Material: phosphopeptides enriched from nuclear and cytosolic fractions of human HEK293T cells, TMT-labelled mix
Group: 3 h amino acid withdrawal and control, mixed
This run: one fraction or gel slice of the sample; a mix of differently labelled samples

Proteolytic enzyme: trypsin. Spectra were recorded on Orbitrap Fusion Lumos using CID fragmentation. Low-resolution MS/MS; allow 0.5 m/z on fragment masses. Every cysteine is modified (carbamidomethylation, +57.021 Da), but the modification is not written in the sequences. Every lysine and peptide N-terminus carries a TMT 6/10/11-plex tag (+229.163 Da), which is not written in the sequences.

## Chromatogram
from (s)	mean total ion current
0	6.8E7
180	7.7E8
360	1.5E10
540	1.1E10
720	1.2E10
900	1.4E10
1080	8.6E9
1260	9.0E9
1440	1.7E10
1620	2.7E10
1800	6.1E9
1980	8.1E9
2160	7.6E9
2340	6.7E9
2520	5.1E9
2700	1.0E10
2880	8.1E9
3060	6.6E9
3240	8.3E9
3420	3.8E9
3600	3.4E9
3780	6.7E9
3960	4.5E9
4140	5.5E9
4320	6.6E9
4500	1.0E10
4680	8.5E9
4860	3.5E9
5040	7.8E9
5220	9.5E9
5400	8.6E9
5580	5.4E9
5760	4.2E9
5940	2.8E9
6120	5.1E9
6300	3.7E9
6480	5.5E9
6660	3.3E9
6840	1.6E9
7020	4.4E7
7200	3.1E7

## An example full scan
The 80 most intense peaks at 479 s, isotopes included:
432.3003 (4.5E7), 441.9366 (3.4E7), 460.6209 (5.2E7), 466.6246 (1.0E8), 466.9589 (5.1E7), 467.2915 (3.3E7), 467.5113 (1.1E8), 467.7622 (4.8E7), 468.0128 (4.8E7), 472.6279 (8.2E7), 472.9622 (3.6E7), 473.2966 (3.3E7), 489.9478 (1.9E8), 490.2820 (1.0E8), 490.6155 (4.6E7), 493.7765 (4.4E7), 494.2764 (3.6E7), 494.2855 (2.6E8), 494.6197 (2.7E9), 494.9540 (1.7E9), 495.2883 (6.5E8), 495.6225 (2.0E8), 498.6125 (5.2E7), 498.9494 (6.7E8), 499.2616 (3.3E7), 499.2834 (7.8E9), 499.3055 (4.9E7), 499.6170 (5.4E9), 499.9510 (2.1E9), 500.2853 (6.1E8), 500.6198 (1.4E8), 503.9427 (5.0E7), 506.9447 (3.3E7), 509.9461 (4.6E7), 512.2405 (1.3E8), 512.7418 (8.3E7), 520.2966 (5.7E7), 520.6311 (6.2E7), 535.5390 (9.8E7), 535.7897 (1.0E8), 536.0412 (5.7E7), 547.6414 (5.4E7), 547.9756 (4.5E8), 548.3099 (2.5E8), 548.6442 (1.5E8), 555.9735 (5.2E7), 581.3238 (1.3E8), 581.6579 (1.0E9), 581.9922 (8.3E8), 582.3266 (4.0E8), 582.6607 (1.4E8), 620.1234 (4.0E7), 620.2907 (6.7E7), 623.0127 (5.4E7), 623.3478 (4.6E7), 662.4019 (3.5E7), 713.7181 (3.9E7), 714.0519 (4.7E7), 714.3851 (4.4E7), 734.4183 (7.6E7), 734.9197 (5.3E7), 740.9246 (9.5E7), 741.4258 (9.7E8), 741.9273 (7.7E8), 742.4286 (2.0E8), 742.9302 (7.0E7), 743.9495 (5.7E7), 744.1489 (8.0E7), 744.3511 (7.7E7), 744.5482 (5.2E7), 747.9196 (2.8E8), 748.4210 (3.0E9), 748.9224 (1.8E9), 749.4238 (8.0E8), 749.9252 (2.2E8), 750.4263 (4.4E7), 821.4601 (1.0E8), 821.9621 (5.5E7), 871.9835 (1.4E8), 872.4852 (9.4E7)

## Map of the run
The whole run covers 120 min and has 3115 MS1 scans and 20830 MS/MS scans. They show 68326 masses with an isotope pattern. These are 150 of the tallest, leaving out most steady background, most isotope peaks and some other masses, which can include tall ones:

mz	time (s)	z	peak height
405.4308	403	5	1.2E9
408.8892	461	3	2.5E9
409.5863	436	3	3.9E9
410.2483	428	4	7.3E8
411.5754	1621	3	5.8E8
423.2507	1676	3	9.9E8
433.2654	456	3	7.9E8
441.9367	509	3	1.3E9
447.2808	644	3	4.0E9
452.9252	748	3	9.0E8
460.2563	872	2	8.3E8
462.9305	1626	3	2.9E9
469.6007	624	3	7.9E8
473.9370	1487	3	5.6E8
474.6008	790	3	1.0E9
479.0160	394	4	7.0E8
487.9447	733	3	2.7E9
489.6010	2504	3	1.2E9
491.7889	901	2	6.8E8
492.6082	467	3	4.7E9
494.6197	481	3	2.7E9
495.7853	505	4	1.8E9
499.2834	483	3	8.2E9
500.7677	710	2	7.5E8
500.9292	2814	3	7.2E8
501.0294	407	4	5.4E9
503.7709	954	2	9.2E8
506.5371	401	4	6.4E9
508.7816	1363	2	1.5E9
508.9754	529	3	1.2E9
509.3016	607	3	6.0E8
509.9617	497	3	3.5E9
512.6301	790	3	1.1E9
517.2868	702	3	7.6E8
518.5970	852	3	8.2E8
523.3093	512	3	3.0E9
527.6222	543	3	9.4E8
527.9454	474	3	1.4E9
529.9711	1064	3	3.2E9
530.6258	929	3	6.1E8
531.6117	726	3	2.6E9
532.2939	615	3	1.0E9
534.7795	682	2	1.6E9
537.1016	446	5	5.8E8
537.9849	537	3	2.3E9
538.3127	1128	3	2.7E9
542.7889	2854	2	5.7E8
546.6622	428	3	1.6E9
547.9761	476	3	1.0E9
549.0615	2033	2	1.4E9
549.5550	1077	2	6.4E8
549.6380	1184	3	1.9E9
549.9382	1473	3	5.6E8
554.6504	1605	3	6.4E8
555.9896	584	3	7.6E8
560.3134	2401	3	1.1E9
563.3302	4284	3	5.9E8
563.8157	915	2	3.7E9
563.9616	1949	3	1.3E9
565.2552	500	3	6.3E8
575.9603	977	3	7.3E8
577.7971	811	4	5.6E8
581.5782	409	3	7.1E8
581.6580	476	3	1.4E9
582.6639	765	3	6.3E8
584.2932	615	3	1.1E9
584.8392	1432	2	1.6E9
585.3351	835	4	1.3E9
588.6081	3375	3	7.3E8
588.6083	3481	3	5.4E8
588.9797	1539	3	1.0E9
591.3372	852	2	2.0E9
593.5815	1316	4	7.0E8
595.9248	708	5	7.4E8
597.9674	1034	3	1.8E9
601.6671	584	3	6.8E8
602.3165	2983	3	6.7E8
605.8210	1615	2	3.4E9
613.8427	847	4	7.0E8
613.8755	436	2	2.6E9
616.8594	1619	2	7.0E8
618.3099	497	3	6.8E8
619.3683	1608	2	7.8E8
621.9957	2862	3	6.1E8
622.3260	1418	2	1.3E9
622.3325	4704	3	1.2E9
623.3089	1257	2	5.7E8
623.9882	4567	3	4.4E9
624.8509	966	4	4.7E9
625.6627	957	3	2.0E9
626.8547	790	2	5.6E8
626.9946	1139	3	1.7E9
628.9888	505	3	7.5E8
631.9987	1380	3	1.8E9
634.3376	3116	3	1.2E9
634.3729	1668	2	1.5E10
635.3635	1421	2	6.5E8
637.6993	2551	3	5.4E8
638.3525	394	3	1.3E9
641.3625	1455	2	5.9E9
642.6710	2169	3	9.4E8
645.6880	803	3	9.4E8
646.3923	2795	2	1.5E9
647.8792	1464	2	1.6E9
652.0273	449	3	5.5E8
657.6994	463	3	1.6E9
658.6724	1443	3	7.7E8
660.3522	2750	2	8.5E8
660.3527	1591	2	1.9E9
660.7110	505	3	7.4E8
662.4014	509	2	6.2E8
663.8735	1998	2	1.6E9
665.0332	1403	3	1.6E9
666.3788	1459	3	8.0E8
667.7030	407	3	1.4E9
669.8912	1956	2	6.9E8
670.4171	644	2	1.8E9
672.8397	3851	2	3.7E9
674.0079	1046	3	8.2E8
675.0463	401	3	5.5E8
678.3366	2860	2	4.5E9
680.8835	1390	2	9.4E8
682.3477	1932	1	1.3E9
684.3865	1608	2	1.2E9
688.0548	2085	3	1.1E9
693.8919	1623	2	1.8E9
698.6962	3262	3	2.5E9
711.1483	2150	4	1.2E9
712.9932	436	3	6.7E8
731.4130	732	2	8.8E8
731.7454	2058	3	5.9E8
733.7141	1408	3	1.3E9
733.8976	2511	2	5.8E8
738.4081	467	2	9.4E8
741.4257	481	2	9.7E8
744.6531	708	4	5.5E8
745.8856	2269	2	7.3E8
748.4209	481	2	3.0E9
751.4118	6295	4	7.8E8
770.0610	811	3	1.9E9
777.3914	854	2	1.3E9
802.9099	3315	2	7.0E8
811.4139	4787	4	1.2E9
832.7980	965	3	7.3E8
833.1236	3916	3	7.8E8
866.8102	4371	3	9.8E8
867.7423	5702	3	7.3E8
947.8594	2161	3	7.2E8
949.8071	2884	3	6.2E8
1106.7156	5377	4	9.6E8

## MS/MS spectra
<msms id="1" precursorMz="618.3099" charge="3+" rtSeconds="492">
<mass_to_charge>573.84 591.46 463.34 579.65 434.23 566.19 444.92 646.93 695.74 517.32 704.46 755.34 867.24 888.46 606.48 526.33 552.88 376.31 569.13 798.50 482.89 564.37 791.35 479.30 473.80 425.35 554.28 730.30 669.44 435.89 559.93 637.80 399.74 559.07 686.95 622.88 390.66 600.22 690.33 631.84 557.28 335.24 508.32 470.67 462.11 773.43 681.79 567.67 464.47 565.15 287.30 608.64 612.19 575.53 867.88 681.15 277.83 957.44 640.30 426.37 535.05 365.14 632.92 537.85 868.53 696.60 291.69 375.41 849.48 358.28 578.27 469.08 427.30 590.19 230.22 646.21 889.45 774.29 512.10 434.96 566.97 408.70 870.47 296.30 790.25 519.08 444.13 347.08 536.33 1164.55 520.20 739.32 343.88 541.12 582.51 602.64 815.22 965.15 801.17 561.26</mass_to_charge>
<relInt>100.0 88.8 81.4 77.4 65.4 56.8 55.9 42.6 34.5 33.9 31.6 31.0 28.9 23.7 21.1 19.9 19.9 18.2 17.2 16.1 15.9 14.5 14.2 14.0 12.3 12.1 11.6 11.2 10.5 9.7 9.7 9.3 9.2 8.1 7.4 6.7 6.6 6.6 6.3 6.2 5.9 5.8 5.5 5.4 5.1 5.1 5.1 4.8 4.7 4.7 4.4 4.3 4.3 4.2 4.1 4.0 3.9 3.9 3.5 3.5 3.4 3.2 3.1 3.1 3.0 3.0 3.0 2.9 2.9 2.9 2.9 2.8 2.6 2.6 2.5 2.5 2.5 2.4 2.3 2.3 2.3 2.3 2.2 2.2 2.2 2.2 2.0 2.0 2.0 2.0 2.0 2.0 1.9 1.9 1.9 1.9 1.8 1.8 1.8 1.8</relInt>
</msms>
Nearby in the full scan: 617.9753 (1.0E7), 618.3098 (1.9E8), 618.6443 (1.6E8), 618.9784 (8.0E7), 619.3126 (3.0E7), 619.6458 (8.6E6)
Fragment annotation:
376.31: y1 +K
463.34: y2 +S
591.46: y3 +Q
704.46: y4 +L
791.35: y5 +S
888.46: y6 +P
444.92: y6 2+
669.44: b4
798.50: b5 +E
399.74: b5 2+
631.84: b9 2+
695.74: b10 2+ +Q
435.89: y6-H2O 2+
479.30: y7-H3PO4 2+
564.37: b3-H2O
434.23: b6-H3PO4 2+
482.89: b7-H3PO4 2+
526.33: b8-H3PO4 2+
566.19: b8-H2O 2+
1164.55: b9-H3PO4
646.93: b10-H3PO4 2+
690.33: b11-H3PO4 2+
730.30: b11-H2O 2+
554.28: a3
464.47: y2 isotope
889.45: y6 isotope
Peptide: QSHSES(+79.97)PSLQSK (confident)

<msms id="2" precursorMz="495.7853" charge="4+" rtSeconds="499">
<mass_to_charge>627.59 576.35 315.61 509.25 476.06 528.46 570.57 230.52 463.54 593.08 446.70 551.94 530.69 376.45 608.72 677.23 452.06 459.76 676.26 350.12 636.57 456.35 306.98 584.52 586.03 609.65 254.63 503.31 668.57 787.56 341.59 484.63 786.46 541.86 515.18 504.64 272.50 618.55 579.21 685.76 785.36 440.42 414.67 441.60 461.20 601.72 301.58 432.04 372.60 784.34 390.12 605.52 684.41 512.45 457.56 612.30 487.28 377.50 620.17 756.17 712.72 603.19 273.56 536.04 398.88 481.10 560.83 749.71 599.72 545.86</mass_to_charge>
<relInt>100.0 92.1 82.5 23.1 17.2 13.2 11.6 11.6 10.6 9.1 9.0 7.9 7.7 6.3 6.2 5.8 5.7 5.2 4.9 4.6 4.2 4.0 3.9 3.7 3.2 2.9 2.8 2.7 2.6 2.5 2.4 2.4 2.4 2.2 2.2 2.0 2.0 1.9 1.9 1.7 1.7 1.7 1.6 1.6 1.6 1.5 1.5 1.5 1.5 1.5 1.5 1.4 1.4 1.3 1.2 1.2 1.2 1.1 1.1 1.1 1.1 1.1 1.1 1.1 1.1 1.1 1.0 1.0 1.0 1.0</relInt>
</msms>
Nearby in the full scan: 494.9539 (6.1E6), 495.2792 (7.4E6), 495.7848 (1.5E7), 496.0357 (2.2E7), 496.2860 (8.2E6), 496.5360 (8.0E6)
Fragment annotation:
376.45: y1 +K
315.61: y3 2+ +PR
463.54: y5 2+ +ES(+79.97)
230.52: b3 2+ +AAS
530.69: b4 +A
627.59: b5 +P
676.26: b10-H3PO4 2+
528.46: b7 2+ or y11-H3PO4 3+
593.08: b8 2+ or y6-H3PO4 2+
377.50: y1 isotope
Peptide: AASAPAKES(+79.97)PRK (confident)

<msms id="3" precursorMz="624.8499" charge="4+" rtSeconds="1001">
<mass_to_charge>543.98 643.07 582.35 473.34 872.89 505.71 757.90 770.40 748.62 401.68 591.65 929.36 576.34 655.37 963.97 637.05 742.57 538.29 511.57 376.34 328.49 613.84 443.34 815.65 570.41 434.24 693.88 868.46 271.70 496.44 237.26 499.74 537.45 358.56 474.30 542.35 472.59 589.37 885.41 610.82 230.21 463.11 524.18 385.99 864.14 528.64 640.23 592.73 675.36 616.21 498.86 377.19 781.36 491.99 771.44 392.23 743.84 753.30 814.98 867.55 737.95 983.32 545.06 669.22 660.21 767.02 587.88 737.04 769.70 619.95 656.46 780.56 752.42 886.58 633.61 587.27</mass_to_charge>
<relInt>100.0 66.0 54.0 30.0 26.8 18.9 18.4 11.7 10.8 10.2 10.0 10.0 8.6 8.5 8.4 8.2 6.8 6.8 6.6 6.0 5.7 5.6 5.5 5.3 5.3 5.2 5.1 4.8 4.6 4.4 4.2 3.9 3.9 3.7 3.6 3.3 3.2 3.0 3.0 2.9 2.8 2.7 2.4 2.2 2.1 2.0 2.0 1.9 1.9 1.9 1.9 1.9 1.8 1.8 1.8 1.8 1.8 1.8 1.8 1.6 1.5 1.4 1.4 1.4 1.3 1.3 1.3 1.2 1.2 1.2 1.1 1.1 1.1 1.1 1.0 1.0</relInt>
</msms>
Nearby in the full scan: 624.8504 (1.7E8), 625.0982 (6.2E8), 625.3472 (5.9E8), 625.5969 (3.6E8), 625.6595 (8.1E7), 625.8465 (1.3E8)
Fragment annotation:
376.34: y1 +K
473.34: y2 +P
237.26: y2 2+
868.46: y5 +DIS(+79.97)
537.45: b3 2+ +KKE
693.88: b6 2+ +EPS
757.90: b7 2+ +Q
505.71: b7 3+
543.98: b8 3+ +N
872.89: b9 2+ +D
582.35: b9 3+
929.36: b10 2+ +I
542.35: y3-H3PO4
271.70: y3-H3PO4 2+
655.37: y4-H3PO4
770.40: y5-H3PO4
385.99: y5-H3PO4 2+
963.97: b11-H3PO4 2+
643.07: b11-H3PO4 3+
576.34: b9-H2O 3+ or b9-NH3 3+
377.19: y1 isotope
474.30: y2 isotope
656.46: y4-H3PO4 isotope
771.44: y5-H3PO4 isotope
Peptide: KKEEPSQNDIS(+79.97)PK (confident)

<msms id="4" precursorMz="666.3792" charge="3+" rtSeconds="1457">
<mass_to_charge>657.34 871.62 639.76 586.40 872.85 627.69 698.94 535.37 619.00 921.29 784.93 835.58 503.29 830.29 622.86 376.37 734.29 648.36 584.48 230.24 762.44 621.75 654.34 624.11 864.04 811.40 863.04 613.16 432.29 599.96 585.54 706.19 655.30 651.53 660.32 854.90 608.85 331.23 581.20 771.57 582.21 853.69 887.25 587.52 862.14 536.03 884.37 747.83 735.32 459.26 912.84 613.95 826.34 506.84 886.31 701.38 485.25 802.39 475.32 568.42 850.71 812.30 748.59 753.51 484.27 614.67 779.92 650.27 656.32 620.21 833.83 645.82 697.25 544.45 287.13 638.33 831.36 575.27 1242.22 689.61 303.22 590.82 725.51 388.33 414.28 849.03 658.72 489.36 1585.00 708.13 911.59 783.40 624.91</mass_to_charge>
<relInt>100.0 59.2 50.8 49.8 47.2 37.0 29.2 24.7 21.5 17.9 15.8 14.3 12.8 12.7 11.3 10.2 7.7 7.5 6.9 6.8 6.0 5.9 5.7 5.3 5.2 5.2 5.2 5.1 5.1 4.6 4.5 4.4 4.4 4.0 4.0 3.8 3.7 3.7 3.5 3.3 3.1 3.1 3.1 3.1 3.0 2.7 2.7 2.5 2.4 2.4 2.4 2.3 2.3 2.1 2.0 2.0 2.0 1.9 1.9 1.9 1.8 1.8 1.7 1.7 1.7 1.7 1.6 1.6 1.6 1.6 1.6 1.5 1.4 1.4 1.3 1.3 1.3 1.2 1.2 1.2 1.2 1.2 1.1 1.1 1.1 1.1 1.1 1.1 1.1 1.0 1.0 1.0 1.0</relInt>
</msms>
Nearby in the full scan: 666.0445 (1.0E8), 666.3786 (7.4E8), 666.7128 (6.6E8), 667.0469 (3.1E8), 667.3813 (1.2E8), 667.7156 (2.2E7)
Fragment annotation:
376.37: y1 +K
586.40: y3 +PL
584.48: y6 2+ +GKS(+79.97)
747.83: y9 2+ +PTE
331.23: b1 +T
432.29: b2 +T
503.29: b3 +A
830.29: b6 +PTE
622.86: b8 2+ +GK
811.40: b11 2+ +S(+79.97)PL
506.84: y5-H3PO4 2+
535.37: y6-H3PO4 2+
599.96: y7-H3PO4 2+
639.76: y7-H2O 2+
698.94: y9-H3PO4 2+
784.93: y11-H3PO4 2+
657.34: b9-H3PO4 2+
762.44: b11-H3PO4 2+
587.52: y3 isotope
831.36: b6 isotope
Peptide: TTAPTEGKS(+79.97)PLK (confident)

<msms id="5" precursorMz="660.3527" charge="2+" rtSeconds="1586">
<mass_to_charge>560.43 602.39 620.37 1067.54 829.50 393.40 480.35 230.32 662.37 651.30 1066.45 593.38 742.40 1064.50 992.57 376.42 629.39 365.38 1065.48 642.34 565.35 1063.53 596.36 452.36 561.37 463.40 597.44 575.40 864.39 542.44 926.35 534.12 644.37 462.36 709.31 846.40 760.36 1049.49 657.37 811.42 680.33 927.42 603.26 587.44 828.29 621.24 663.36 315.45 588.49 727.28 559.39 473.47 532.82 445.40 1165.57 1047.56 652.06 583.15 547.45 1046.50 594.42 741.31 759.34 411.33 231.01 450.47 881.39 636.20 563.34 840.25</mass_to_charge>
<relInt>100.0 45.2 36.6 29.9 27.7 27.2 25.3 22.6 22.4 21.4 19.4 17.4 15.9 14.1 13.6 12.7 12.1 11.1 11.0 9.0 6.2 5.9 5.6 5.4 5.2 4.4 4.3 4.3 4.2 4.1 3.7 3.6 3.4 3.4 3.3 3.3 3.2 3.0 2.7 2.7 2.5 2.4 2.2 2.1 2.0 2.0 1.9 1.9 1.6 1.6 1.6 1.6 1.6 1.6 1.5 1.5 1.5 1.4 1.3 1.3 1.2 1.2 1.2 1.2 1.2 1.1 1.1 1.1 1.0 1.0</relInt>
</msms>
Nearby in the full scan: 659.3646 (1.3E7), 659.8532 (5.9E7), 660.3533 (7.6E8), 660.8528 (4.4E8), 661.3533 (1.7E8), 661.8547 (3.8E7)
Fragment annotation:
376.42: y1 +K
463.40: y2 +S
560.43: y3 +P
393.40: b1 +Y
480.35: b2 +S
593.38: b3 +L
760.36: b4 +S(+79.97)
542.44: y3-H2O
629.39: y4-H3PO4
462.36: b2-H2O
575.40: b3-H2O
662.37: b4-H3PO4
742.40: b4-H2O
846.40: b6-H3PO4
926.35: b6-H2O
365.38: a1
452.36: a2
565.35: a3
829.50: y6-H3PO4 or a5
651.30: precursor-H2O 2+
561.37: y3 isotope
594.42: b3 isotope
663.36: b4-H3PO4 isotope
927.42: b6-H2O isotope
Peptide: YSLS(+79.97)PSK (confident)

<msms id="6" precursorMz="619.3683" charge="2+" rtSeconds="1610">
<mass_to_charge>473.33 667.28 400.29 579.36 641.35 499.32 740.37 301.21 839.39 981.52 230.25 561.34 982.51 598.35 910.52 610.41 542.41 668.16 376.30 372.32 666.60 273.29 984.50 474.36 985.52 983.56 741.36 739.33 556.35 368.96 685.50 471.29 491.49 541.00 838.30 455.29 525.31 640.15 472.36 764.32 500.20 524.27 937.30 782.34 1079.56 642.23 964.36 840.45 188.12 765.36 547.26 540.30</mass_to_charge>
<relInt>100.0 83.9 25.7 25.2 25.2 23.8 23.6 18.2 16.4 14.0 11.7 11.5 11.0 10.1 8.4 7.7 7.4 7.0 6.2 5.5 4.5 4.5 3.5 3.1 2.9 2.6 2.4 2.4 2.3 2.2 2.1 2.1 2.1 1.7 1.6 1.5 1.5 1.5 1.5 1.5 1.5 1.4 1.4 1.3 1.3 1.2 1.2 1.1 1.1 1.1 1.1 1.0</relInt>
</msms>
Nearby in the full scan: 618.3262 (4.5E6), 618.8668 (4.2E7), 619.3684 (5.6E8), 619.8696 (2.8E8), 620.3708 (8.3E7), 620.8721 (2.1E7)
Fragment annotation:
376.30: y1 +K
473.33: y2 +P
739.33: y4 +VS(+79.97)
301.21: b1 +A
400.29: b2 +V
499.32: b3 +V
598.35: b4 +V
542.41: y3-H3PO4
641.35: y4-H3PO4
740.37: y5-H3PO4
667.28: b5-H3PO4
273.29: a1
372.32: a2
471.29: a3
610.41: precursor-H2O 2+
474.36: y2 isotope
500.20: b3 isotope
642.23: y4-H3PO4 isotope
668.16: b5-H3PO4 isotope
741.36: y5-H3PO4 isotope
Peptide: AVVVS(+79.97)PK (confident)

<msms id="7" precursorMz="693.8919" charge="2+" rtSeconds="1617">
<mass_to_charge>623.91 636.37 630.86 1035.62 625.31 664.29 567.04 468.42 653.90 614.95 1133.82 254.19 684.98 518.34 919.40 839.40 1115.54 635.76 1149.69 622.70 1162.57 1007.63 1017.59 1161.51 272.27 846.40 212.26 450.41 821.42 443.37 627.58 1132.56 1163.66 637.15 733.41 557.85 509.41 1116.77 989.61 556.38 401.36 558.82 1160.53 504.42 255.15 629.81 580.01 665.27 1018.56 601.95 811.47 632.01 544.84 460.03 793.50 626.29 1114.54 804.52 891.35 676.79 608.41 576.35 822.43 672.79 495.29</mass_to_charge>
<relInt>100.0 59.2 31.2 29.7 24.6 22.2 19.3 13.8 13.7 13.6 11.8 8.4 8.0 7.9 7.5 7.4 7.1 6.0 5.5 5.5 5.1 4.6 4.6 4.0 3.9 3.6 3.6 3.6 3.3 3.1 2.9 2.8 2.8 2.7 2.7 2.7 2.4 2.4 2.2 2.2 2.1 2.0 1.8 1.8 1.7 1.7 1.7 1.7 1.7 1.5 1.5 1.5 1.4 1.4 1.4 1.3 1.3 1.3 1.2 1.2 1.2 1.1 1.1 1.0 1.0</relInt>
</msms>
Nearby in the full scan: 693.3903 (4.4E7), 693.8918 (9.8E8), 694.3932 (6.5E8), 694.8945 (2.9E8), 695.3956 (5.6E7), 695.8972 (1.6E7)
Fragment annotation:
272.27: y2 +PR
468.42: y4 +PV
567.04: y5 +V
664.29: y6 +P
443.37: b2 +GR
556.38: b3 +L
919.40: b6 +S(+79.97)PV
1115.54: b8 +PV
254.19: y2-H2O
733.41: y7-H3PO4
846.40: y8-H3PO4
625.31: b4-H3PO4
821.42: b6-H3PO4
1017.59: b8-H3PO4
1114.54: b9-H3PO4
557.85: b9-H3PO4 2+
684.98: precursor-H2O 2+
626.29: b4-H3PO4 isotope
665.27: y6 isotope
822.43: b6-H3PO4 isotope
1018.56: b8-H3PO4 isotope
Peptide: GRLS(+79.97)PVPVPR (confident)

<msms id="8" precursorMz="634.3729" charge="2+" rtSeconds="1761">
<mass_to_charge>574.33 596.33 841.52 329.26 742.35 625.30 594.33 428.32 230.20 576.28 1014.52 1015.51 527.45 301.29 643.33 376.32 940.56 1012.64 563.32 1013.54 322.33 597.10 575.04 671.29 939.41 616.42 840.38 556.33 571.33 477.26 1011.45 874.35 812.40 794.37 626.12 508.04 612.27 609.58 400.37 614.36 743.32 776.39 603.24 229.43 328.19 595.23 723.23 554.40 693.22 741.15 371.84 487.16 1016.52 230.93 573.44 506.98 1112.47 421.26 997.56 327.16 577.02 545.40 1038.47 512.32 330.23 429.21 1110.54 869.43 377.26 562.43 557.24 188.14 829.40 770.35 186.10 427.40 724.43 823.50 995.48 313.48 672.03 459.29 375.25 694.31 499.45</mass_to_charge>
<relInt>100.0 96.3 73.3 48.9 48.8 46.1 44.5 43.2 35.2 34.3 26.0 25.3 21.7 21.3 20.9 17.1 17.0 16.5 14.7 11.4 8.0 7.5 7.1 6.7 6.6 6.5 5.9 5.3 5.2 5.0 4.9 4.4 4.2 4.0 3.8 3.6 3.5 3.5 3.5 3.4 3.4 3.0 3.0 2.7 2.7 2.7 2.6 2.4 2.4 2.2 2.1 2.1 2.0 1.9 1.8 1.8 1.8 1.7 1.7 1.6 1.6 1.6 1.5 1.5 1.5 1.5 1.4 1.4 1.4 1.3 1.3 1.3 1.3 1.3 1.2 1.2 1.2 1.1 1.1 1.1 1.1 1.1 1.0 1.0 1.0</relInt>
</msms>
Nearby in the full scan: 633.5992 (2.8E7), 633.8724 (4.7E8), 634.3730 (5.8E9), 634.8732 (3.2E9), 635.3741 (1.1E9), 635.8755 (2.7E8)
Fragment annotation:
376.32: y1 +K
477.26: y2 +T
574.33: y3 +P
840.38: y5 +VS(+79.97)
329.26: b1 +V
428.32: b2 +V
527.45: b3 +V
556.33: y3-H2O
643.33: y4-H3PO4
322.33: y4-H3PO4 2+
742.35: y5-H3PO4
841.52: y6-H3PO4
596.33: b4-H3PO4
794.37: b6-H3PO4
301.29: a1
400.37: a2
625.30: precursor-H2O 2+
377.26: y1 isotope
429.21: b2 isotope
557.24: y3-H2O isotope
743.32: y5-H3PO4 isotope
Peptide: VVVS(+79.97)PTK (confident)

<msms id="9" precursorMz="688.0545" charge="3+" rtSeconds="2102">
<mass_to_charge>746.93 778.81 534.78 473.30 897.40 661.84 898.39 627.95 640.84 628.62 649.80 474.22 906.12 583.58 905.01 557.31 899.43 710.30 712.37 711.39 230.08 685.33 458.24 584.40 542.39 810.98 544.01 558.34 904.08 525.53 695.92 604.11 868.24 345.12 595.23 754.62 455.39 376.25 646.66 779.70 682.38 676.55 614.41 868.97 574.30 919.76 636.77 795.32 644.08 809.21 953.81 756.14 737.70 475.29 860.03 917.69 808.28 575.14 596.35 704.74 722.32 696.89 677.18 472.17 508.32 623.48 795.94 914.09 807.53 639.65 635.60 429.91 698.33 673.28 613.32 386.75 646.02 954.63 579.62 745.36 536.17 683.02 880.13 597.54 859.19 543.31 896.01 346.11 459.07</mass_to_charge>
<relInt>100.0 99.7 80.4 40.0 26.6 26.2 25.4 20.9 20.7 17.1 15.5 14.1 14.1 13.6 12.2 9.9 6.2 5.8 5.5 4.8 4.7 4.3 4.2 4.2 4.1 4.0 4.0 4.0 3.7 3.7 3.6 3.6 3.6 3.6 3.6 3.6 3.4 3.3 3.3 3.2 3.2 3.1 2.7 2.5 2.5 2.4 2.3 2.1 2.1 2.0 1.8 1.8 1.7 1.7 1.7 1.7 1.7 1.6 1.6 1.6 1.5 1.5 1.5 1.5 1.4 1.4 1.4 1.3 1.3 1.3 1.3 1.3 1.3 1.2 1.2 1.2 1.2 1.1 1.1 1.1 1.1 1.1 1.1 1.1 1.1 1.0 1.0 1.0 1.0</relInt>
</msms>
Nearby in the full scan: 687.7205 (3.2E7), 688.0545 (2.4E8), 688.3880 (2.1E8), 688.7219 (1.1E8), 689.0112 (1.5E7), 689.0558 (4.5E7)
Fragment annotation:
376.25: y1 +K
473.30: y2 +P
583.58: y6 2+
640.84: y7 2+ +D
345.12: b1 +D
458.24: b2 +L
557.31: b3 +V
685.33: b4 +Q
897.40: b6 +PD
627.95: b7 2+ +K
676.55: b8 2+ +P
542.39: y3-H3PO4
534.78: y6-H3PO4 2+
459.07: b2 isotope
474.22: y2 isotope
543.31: y3-H3PO4 isotope
558.34: b3 isotope
Peptide: DLVQPDKPAS(+79.97)PK (confident)

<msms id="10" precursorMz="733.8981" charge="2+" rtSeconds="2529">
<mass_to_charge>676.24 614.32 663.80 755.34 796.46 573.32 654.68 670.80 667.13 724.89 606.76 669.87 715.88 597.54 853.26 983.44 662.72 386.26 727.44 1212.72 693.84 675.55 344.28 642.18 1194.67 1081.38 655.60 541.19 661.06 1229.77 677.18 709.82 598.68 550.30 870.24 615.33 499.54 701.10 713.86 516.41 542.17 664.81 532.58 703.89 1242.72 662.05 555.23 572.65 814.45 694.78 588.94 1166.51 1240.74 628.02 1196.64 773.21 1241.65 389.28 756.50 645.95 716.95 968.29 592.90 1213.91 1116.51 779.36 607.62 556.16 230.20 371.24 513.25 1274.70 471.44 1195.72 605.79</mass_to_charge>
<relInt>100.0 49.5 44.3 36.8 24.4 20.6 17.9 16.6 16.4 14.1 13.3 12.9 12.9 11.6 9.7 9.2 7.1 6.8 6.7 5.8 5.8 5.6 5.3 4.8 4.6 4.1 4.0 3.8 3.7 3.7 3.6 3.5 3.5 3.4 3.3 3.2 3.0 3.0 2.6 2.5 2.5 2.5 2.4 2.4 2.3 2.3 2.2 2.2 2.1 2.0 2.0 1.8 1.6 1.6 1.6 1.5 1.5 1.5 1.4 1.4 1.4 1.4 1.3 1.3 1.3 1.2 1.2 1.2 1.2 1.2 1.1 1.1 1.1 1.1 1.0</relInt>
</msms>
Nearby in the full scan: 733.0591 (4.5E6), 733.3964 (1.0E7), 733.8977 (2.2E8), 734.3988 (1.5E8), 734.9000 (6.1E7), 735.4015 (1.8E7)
Fragment annotation:
573.32: y5
853.26: y7 +IS(+79.97)
386.26: b1 +R
614.32: b3 +ID
727.44: b4 +I
555.23: y5-H2O
755.34: y7-H3PO4
983.44: y9-H3PO4
796.46: b5-H3PO4
1194.67: b9-H3PO4
1274.70: b9-H2O
724.89: precursor-H2O 2+
615.33: b3 isotope
756.50: y7-H3PO4 isotope
1195.72: b9-H3PO4 isotope
Peptide: RIDIS(+79.97)PSTLR (probable); RIDISPS(+79.97)TLR (unlikely)
The doubt is over which residue is modified.

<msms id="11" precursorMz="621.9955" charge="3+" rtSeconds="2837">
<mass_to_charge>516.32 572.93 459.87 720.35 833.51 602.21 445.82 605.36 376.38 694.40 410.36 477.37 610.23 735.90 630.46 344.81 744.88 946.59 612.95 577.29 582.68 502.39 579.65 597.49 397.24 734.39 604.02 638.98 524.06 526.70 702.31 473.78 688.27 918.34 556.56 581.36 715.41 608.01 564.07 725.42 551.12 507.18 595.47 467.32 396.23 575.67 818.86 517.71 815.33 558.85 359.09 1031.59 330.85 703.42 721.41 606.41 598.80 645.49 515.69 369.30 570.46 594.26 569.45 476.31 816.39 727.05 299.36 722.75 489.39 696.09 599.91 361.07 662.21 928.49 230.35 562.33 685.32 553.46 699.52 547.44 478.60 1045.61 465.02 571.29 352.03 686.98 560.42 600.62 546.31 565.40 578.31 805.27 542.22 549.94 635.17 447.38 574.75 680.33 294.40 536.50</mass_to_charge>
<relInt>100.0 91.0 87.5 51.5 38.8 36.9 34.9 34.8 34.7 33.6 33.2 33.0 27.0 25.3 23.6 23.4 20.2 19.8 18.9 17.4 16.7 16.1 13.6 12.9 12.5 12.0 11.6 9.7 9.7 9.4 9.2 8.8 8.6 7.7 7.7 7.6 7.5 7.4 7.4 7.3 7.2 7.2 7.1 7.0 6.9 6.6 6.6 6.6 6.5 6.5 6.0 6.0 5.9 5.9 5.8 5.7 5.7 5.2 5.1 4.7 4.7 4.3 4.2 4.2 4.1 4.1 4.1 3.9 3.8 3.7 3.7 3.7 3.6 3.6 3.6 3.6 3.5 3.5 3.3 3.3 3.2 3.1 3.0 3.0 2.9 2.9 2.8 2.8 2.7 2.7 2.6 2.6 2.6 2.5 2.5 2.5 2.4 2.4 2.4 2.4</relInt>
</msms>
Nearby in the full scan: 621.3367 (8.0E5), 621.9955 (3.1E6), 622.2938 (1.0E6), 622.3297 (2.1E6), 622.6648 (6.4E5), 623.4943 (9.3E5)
Fragment annotation:
376.38: y1 +K
477.37: y2 +T
605.36: y3 +Q
720.35: y4 +D
833.51: y5 +L
946.59: y6 +I
473.78: y6 2+
1045.61: y7 +V
734.39: y11 2+
397.24: b1 +S(+79.97)
688.27: b4 +PGH
344.81: b4 2+
410.36: b5 2+ +M
918.34: b6 +V
459.87: b6 2+
1031.59: b7 +I
516.32: b7 2+
572.93: b8 2+ +L
630.46: b9 2+ +D
694.40: b10 2+ +Q
744.88: b11 2+ +T
396.23: b2-H3PO4
467.32: b7-H3PO4 2+
524.06: b8-H3PO4 2+
581.36: b9-H3PO4 2+
645.49: b10-H3PO4 2+
735.90: b11-H2O 2+
606.41: y3 isotope
Peptide: S(+79.97)PGHMVILDQTK (confident)

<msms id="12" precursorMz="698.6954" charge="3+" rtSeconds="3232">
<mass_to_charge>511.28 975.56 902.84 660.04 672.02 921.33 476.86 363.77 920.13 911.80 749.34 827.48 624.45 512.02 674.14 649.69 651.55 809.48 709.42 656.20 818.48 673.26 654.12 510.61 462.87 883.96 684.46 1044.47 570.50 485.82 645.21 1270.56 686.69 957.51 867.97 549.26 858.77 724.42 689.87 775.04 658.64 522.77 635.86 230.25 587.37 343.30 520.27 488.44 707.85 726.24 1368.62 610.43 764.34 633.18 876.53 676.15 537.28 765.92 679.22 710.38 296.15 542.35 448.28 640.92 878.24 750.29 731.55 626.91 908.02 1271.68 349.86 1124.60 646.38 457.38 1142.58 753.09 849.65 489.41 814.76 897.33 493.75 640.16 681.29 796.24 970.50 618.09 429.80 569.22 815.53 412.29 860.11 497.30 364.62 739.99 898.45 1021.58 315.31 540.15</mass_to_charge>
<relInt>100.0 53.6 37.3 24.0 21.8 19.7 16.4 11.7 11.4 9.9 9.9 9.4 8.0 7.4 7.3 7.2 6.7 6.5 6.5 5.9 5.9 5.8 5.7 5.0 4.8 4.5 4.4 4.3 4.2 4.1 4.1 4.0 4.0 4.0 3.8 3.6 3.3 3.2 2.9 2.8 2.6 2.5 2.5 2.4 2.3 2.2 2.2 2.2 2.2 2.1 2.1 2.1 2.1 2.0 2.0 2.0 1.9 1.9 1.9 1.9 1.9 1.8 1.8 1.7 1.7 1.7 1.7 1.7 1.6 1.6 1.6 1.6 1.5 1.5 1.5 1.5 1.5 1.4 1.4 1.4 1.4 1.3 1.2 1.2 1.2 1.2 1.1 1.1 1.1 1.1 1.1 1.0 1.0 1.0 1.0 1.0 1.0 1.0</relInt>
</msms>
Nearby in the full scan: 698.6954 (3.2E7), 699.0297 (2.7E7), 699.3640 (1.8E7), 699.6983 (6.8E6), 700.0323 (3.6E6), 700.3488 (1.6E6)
Fragment annotation:
549.26: y5
749.34: y7 +SL
975.56: y9 +PE
488.44: y9 2+
1368.62: y12 +PES(+79.97)
876.53: y16 2+
570.50: b4
363.77: b5 2+ +R
476.86: b7 2+ +PE
957.51: y9-H2O
1044.47: y10-H3PO4
522.77: y10-H3PO4 2+
587.37: y11-H3PO4 2+
1270.56: y12-H3PO4
635.86: y12-H3PO4 2+
827.48: y16-H3PO4 2+
709.42: b5-NH3
1021.58: b8-H3PO4
511.28: b8-H3PO4 2+
624.45: b10-H3PO4 2+
724.42: b12-H3PO4 2+
775.04: b13-H3PO4 2+
818.48: b14-H3PO4 2+
911.80: b16-H3PO4 2+
710.38: b5-NH3 isotope
750.29: y7 isotope
Peptide: LGGLRPES(+79.97)PESLTSVSR (confident)

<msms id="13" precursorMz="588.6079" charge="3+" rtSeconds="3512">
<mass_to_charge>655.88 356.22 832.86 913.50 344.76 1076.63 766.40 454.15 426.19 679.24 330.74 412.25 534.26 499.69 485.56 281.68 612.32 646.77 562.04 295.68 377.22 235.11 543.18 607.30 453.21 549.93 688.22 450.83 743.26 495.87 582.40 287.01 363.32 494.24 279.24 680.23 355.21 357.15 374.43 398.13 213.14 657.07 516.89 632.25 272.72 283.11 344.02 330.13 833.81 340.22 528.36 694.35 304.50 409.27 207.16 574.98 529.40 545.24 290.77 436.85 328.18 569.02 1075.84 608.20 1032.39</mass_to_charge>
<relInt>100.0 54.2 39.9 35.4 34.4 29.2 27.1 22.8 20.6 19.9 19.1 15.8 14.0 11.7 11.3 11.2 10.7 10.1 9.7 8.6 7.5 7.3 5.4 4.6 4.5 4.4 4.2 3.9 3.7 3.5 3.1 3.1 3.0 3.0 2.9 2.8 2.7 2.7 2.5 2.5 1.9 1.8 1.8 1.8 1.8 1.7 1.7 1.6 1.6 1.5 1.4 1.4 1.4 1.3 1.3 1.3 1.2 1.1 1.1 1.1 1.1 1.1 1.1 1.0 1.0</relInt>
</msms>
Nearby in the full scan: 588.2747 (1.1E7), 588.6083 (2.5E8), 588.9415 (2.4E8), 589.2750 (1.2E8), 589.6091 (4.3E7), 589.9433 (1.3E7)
Fragment annotation:
279.24: y2 +PY
582.40: y4 +FR
679.24: y5 +P
766.40: y6 +S
913.50: y7 +F
1076.63: y8 +Y
607.30: y9 2+ +H
655.88: y10 2+ +P
287.01: b1 +G
454.15: b2 +S(+79.97)
688.22: b4 +PH
344.76: b4 2+
499.69: b6 2+ +YF
646.77: y10-H2O 2+
356.22: b2-H3PO4
453.21: b3-H3PO4
295.68: b4-H3PO4 2+
377.22: b5-H3PO4 2+
450.83: b6-H3PO4 2+
494.24: b7-H3PO4 2+
426.19: a2 or b5 2+
534.26: b7-H2O 2+ or b3-NH3
357.15: b2-H3PO4 isotope
680.23: y5 isotope
Peptide: GS(+79.97)PHYFSPFRPY (confident)

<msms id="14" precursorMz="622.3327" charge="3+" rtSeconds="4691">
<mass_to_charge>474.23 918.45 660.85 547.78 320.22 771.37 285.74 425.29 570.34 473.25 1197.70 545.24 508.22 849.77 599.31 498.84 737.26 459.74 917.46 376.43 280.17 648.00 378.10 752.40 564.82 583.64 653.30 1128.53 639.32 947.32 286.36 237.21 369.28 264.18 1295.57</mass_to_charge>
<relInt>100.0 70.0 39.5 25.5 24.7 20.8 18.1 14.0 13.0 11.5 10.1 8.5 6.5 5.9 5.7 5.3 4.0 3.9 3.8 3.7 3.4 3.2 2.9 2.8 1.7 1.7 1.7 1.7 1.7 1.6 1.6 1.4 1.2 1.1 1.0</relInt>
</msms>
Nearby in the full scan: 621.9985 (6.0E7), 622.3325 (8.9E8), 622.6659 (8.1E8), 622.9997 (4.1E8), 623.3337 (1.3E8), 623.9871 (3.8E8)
Fragment annotation:
473.25: y2 +PK
570.34: y3 +P
285.74: y3 2+
737.26: y4 +S(+79.97)
474.23: y6 2+ +PL
547.78: y7 2+ +F
660.85: y9 2+ +PE
545.24: b3 +ESV
771.37: b5 +PE
918.45: b6 +F
459.74: b6 2+
508.22: b7 2+ +P
1128.53: b8 +L
1295.57: b9 +S(+79.97)
639.32: y4-H3PO4
320.22: y4-H3PO4 2+
752.40: y5-H3PO4
425.29: y6-H3PO4 2+
498.84: y7-H3PO4 2+
1197.70: b9-H3PO4
599.31: b9-H3PO4 2+
648.00: b10-H3PO4 2+
Peptide: ESVPEFPLS(+79.97)PPK (confident)

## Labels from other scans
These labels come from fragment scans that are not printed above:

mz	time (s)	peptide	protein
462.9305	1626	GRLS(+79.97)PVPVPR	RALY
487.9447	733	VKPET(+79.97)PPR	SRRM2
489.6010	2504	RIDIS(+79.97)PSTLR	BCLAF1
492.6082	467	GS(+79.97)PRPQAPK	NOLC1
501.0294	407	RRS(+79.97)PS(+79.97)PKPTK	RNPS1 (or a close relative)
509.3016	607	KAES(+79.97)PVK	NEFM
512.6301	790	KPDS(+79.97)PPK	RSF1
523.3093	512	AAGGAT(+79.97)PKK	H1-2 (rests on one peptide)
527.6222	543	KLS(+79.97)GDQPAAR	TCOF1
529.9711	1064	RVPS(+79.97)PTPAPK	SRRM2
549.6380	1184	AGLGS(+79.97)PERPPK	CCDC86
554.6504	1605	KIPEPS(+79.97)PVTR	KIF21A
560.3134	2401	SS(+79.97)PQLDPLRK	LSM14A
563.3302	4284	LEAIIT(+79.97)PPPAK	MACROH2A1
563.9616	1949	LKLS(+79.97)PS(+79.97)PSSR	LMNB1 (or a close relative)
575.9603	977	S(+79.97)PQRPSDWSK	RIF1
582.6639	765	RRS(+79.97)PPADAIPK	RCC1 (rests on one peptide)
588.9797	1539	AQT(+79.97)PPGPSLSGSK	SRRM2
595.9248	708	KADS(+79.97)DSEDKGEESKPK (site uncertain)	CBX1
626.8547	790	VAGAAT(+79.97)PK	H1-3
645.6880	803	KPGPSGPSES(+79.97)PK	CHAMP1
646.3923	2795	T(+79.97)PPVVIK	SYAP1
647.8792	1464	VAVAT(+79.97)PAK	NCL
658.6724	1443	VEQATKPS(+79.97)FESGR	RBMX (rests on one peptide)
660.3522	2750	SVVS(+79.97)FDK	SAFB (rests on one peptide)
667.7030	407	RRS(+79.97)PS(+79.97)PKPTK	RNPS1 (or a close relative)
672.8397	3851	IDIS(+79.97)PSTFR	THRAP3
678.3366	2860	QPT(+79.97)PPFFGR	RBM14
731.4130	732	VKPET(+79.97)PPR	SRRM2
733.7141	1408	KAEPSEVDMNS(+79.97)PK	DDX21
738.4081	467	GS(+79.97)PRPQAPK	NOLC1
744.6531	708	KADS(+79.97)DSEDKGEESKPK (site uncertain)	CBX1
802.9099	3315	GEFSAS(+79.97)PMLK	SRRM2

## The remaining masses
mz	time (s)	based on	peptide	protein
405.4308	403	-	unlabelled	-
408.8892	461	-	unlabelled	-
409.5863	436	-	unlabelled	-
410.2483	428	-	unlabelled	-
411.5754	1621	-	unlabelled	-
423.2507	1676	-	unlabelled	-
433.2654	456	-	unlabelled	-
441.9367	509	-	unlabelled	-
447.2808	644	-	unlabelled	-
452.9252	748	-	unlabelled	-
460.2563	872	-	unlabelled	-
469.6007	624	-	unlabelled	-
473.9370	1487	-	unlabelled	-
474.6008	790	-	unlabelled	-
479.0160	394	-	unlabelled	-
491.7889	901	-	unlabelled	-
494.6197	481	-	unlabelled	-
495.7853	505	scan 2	AASAPAKES(+79.97)PRK	TCOF1
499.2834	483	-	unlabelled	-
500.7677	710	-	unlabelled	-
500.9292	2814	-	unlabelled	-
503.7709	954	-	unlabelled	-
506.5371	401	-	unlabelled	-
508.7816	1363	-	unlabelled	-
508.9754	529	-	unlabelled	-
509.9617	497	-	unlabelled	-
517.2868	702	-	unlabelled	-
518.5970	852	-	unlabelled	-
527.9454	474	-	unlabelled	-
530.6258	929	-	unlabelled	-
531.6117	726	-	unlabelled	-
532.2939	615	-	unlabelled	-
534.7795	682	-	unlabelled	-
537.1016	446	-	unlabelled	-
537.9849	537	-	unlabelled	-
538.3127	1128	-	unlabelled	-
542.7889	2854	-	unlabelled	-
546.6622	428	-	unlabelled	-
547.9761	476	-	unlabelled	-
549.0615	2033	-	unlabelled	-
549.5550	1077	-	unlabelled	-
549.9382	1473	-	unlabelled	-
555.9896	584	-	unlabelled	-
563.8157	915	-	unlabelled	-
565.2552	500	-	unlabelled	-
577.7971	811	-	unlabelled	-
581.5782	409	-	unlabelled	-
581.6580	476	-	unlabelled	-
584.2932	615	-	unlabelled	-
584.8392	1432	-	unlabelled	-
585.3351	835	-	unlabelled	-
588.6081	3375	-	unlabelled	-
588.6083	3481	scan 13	GS(+79.97)PHYFSPFRPY	SRSF9
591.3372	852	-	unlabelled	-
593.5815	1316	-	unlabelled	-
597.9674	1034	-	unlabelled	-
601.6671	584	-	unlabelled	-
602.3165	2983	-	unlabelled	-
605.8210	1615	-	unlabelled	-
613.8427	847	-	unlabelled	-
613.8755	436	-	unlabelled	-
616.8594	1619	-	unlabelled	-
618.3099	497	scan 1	QSHSES(+79.97)PSLQSK	SRRM2
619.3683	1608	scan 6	AVVVS(+79.97)PK	CCNK (or a close relative)
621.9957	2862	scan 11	S(+79.97)PGHMVILDQTK	SLTM
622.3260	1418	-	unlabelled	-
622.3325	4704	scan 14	ESVPEFPLS(+79.97)PPK	STMN1
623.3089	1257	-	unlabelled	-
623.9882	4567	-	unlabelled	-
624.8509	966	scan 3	KKEEPSQNDIS(+79.97)PK	DDX21
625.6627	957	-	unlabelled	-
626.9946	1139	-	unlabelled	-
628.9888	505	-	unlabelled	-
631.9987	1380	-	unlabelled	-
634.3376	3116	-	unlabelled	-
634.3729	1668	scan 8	VVVS(+79.97)PTK	NCL
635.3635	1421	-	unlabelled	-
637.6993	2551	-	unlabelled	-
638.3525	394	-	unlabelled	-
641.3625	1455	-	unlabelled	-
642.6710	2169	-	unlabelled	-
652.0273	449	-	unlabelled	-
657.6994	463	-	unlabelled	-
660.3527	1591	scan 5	YSLS(+79.97)PSK	RANBP2 (or a close relative)
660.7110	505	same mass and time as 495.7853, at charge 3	AASAPAKES(+79.97)PRK	TCOF1
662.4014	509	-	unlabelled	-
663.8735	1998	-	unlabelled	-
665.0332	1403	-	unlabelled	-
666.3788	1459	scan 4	TTAPTEGKS(+79.97)PLK	RBM15
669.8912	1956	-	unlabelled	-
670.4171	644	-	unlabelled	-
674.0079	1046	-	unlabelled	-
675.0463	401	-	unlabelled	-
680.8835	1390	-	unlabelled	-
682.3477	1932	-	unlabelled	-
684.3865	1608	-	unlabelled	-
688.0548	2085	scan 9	DLVQPDKPAS(+79.97)PK	ZC3H14
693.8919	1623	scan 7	GRLS(+79.97)PVPVPR	RALY
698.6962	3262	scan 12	LGGLRPES(+79.97)PESLTSVSR	CCDC86
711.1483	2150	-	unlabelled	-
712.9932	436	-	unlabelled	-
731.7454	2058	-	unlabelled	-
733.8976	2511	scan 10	RIDIS(+79.97)PSTLR (site uncertain)	BCLAF1
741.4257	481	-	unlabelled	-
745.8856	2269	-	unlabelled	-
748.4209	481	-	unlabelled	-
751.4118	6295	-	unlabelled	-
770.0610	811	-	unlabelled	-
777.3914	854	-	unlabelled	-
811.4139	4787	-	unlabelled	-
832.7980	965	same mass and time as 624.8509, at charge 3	KKEEPSQNDIS(+79.97)PK	DDX21
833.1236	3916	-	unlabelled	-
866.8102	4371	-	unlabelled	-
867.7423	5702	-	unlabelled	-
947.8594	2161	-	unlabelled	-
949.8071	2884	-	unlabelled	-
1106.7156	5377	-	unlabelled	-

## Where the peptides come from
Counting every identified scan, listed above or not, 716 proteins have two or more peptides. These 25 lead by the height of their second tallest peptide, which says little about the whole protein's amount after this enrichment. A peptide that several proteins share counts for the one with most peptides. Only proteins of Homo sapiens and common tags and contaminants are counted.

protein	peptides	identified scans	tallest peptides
Nuclear ubiquitous casein and cyclin-dependent kinase substrate 1 (NUCKS1, Q9H1E3)	11	18	6.5E9 2.5E9 2.8E7
Coiled-coil domain-containing protein 86 (CCDC86, Q9H6F5)	5	13	2.5E9 1.9E9 7.4E6
Nucleolin (NCL, P19338)	12	25	1.5E10 1.6E9 4.1E8
Nucleolar RNA helicase 2 (DDX21, Q9NR30)	4	15	4.7E9 1.3E9 1.1E7
Treacle protein (TCOF1, Q13428)	17	32	1.8E9 1.2E9 9.4E8
Serine/arginine repetitive matrix protein 2 (SRRM2, Q9UQ35)	35	74	3.2E9 1.0E9 8.8E8
Bcl-2-associated transcription factor 1 (BCLAF1, Q9NYF8)	9	27	1.2E9 9.8E8 6.0E8
Chromodomain-helicase-DNA-binding protein 4 (CHD4, Q14839)	4	12	4.6E8 4.5E8 1.7E7
RNA-binding protein 15 (RBM15, Q96T37)	3	6	8.0E8 3.4E8 4.6E7
Chromosome alignment-maintaining phosphoprotein 1 (CHAMP1, Q96JM3)	13	22	9.4E8 3.2E8 2.5E8
DNA repair protein XRCC1 (XRCC1, P18887)	3	9	3.3E8 3.2E8 1.2E7
Neurofilament medium polypeptide (NEFM, P07197)	6	10	6.0E8 3.1E8 3.1E8
Myb-binding protein 1A (MYBBP1A, Q9BQG0)	7	19	3.7E8 2.8E8 6.9E7
Histone H1.3 (H1-3, P16402)	3	4	5.6E8 2.6E8 1.4E8
Proliferation marker protein Ki-67 (MKI67, P46013)	27	39	4.3E8 2.5E8 1.5E8
Isoform 2 of RNA-binding protein with serine-rich domain 1 (RNPS1, Q15287-2) (or a close relative)	4	5	1.4E9 2.2E8 1.6E7
Nucleolar and coiled-body phosphoprotein 1 (NOLC1, Q14978)	8	12	4.7E9 2.1E8 5.6E7
RNA-binding protein 14 (RBM14, Q96PK6)	7	11	4.5E9 2.0E8 1.5E7
Nipped-B-like protein (NIPBL, Q6KC79)	4	5	2.3E8 2.0E8 9.2E6
Serine/arginine repetitive matrix protein 1 (SRRM1, Q8IYB3)	13	19	2.0E8 1.9E8 1.6E8
Histone H1.4 (H1-4, P10412)	9	14	2.0E8 1.9E8 7.0E7
Splicing factor 3B subunit 1 (SF3B1, O75533)	15	33	2.5E8 1.7E8 1.3E8
Sex comb on midleg-like protein 2 (SCML2, Q9UQR0)	5	10	1.8E8 1.6E8 1.4E8
Telomere-associated protein RIF1 (RIF1, Q5UIP0)	9	13	7.3E8 1.5E8 7.3E6
Stathmin (STMN1, P16949)	4	13	1.2E9 1.4E8 3.8E7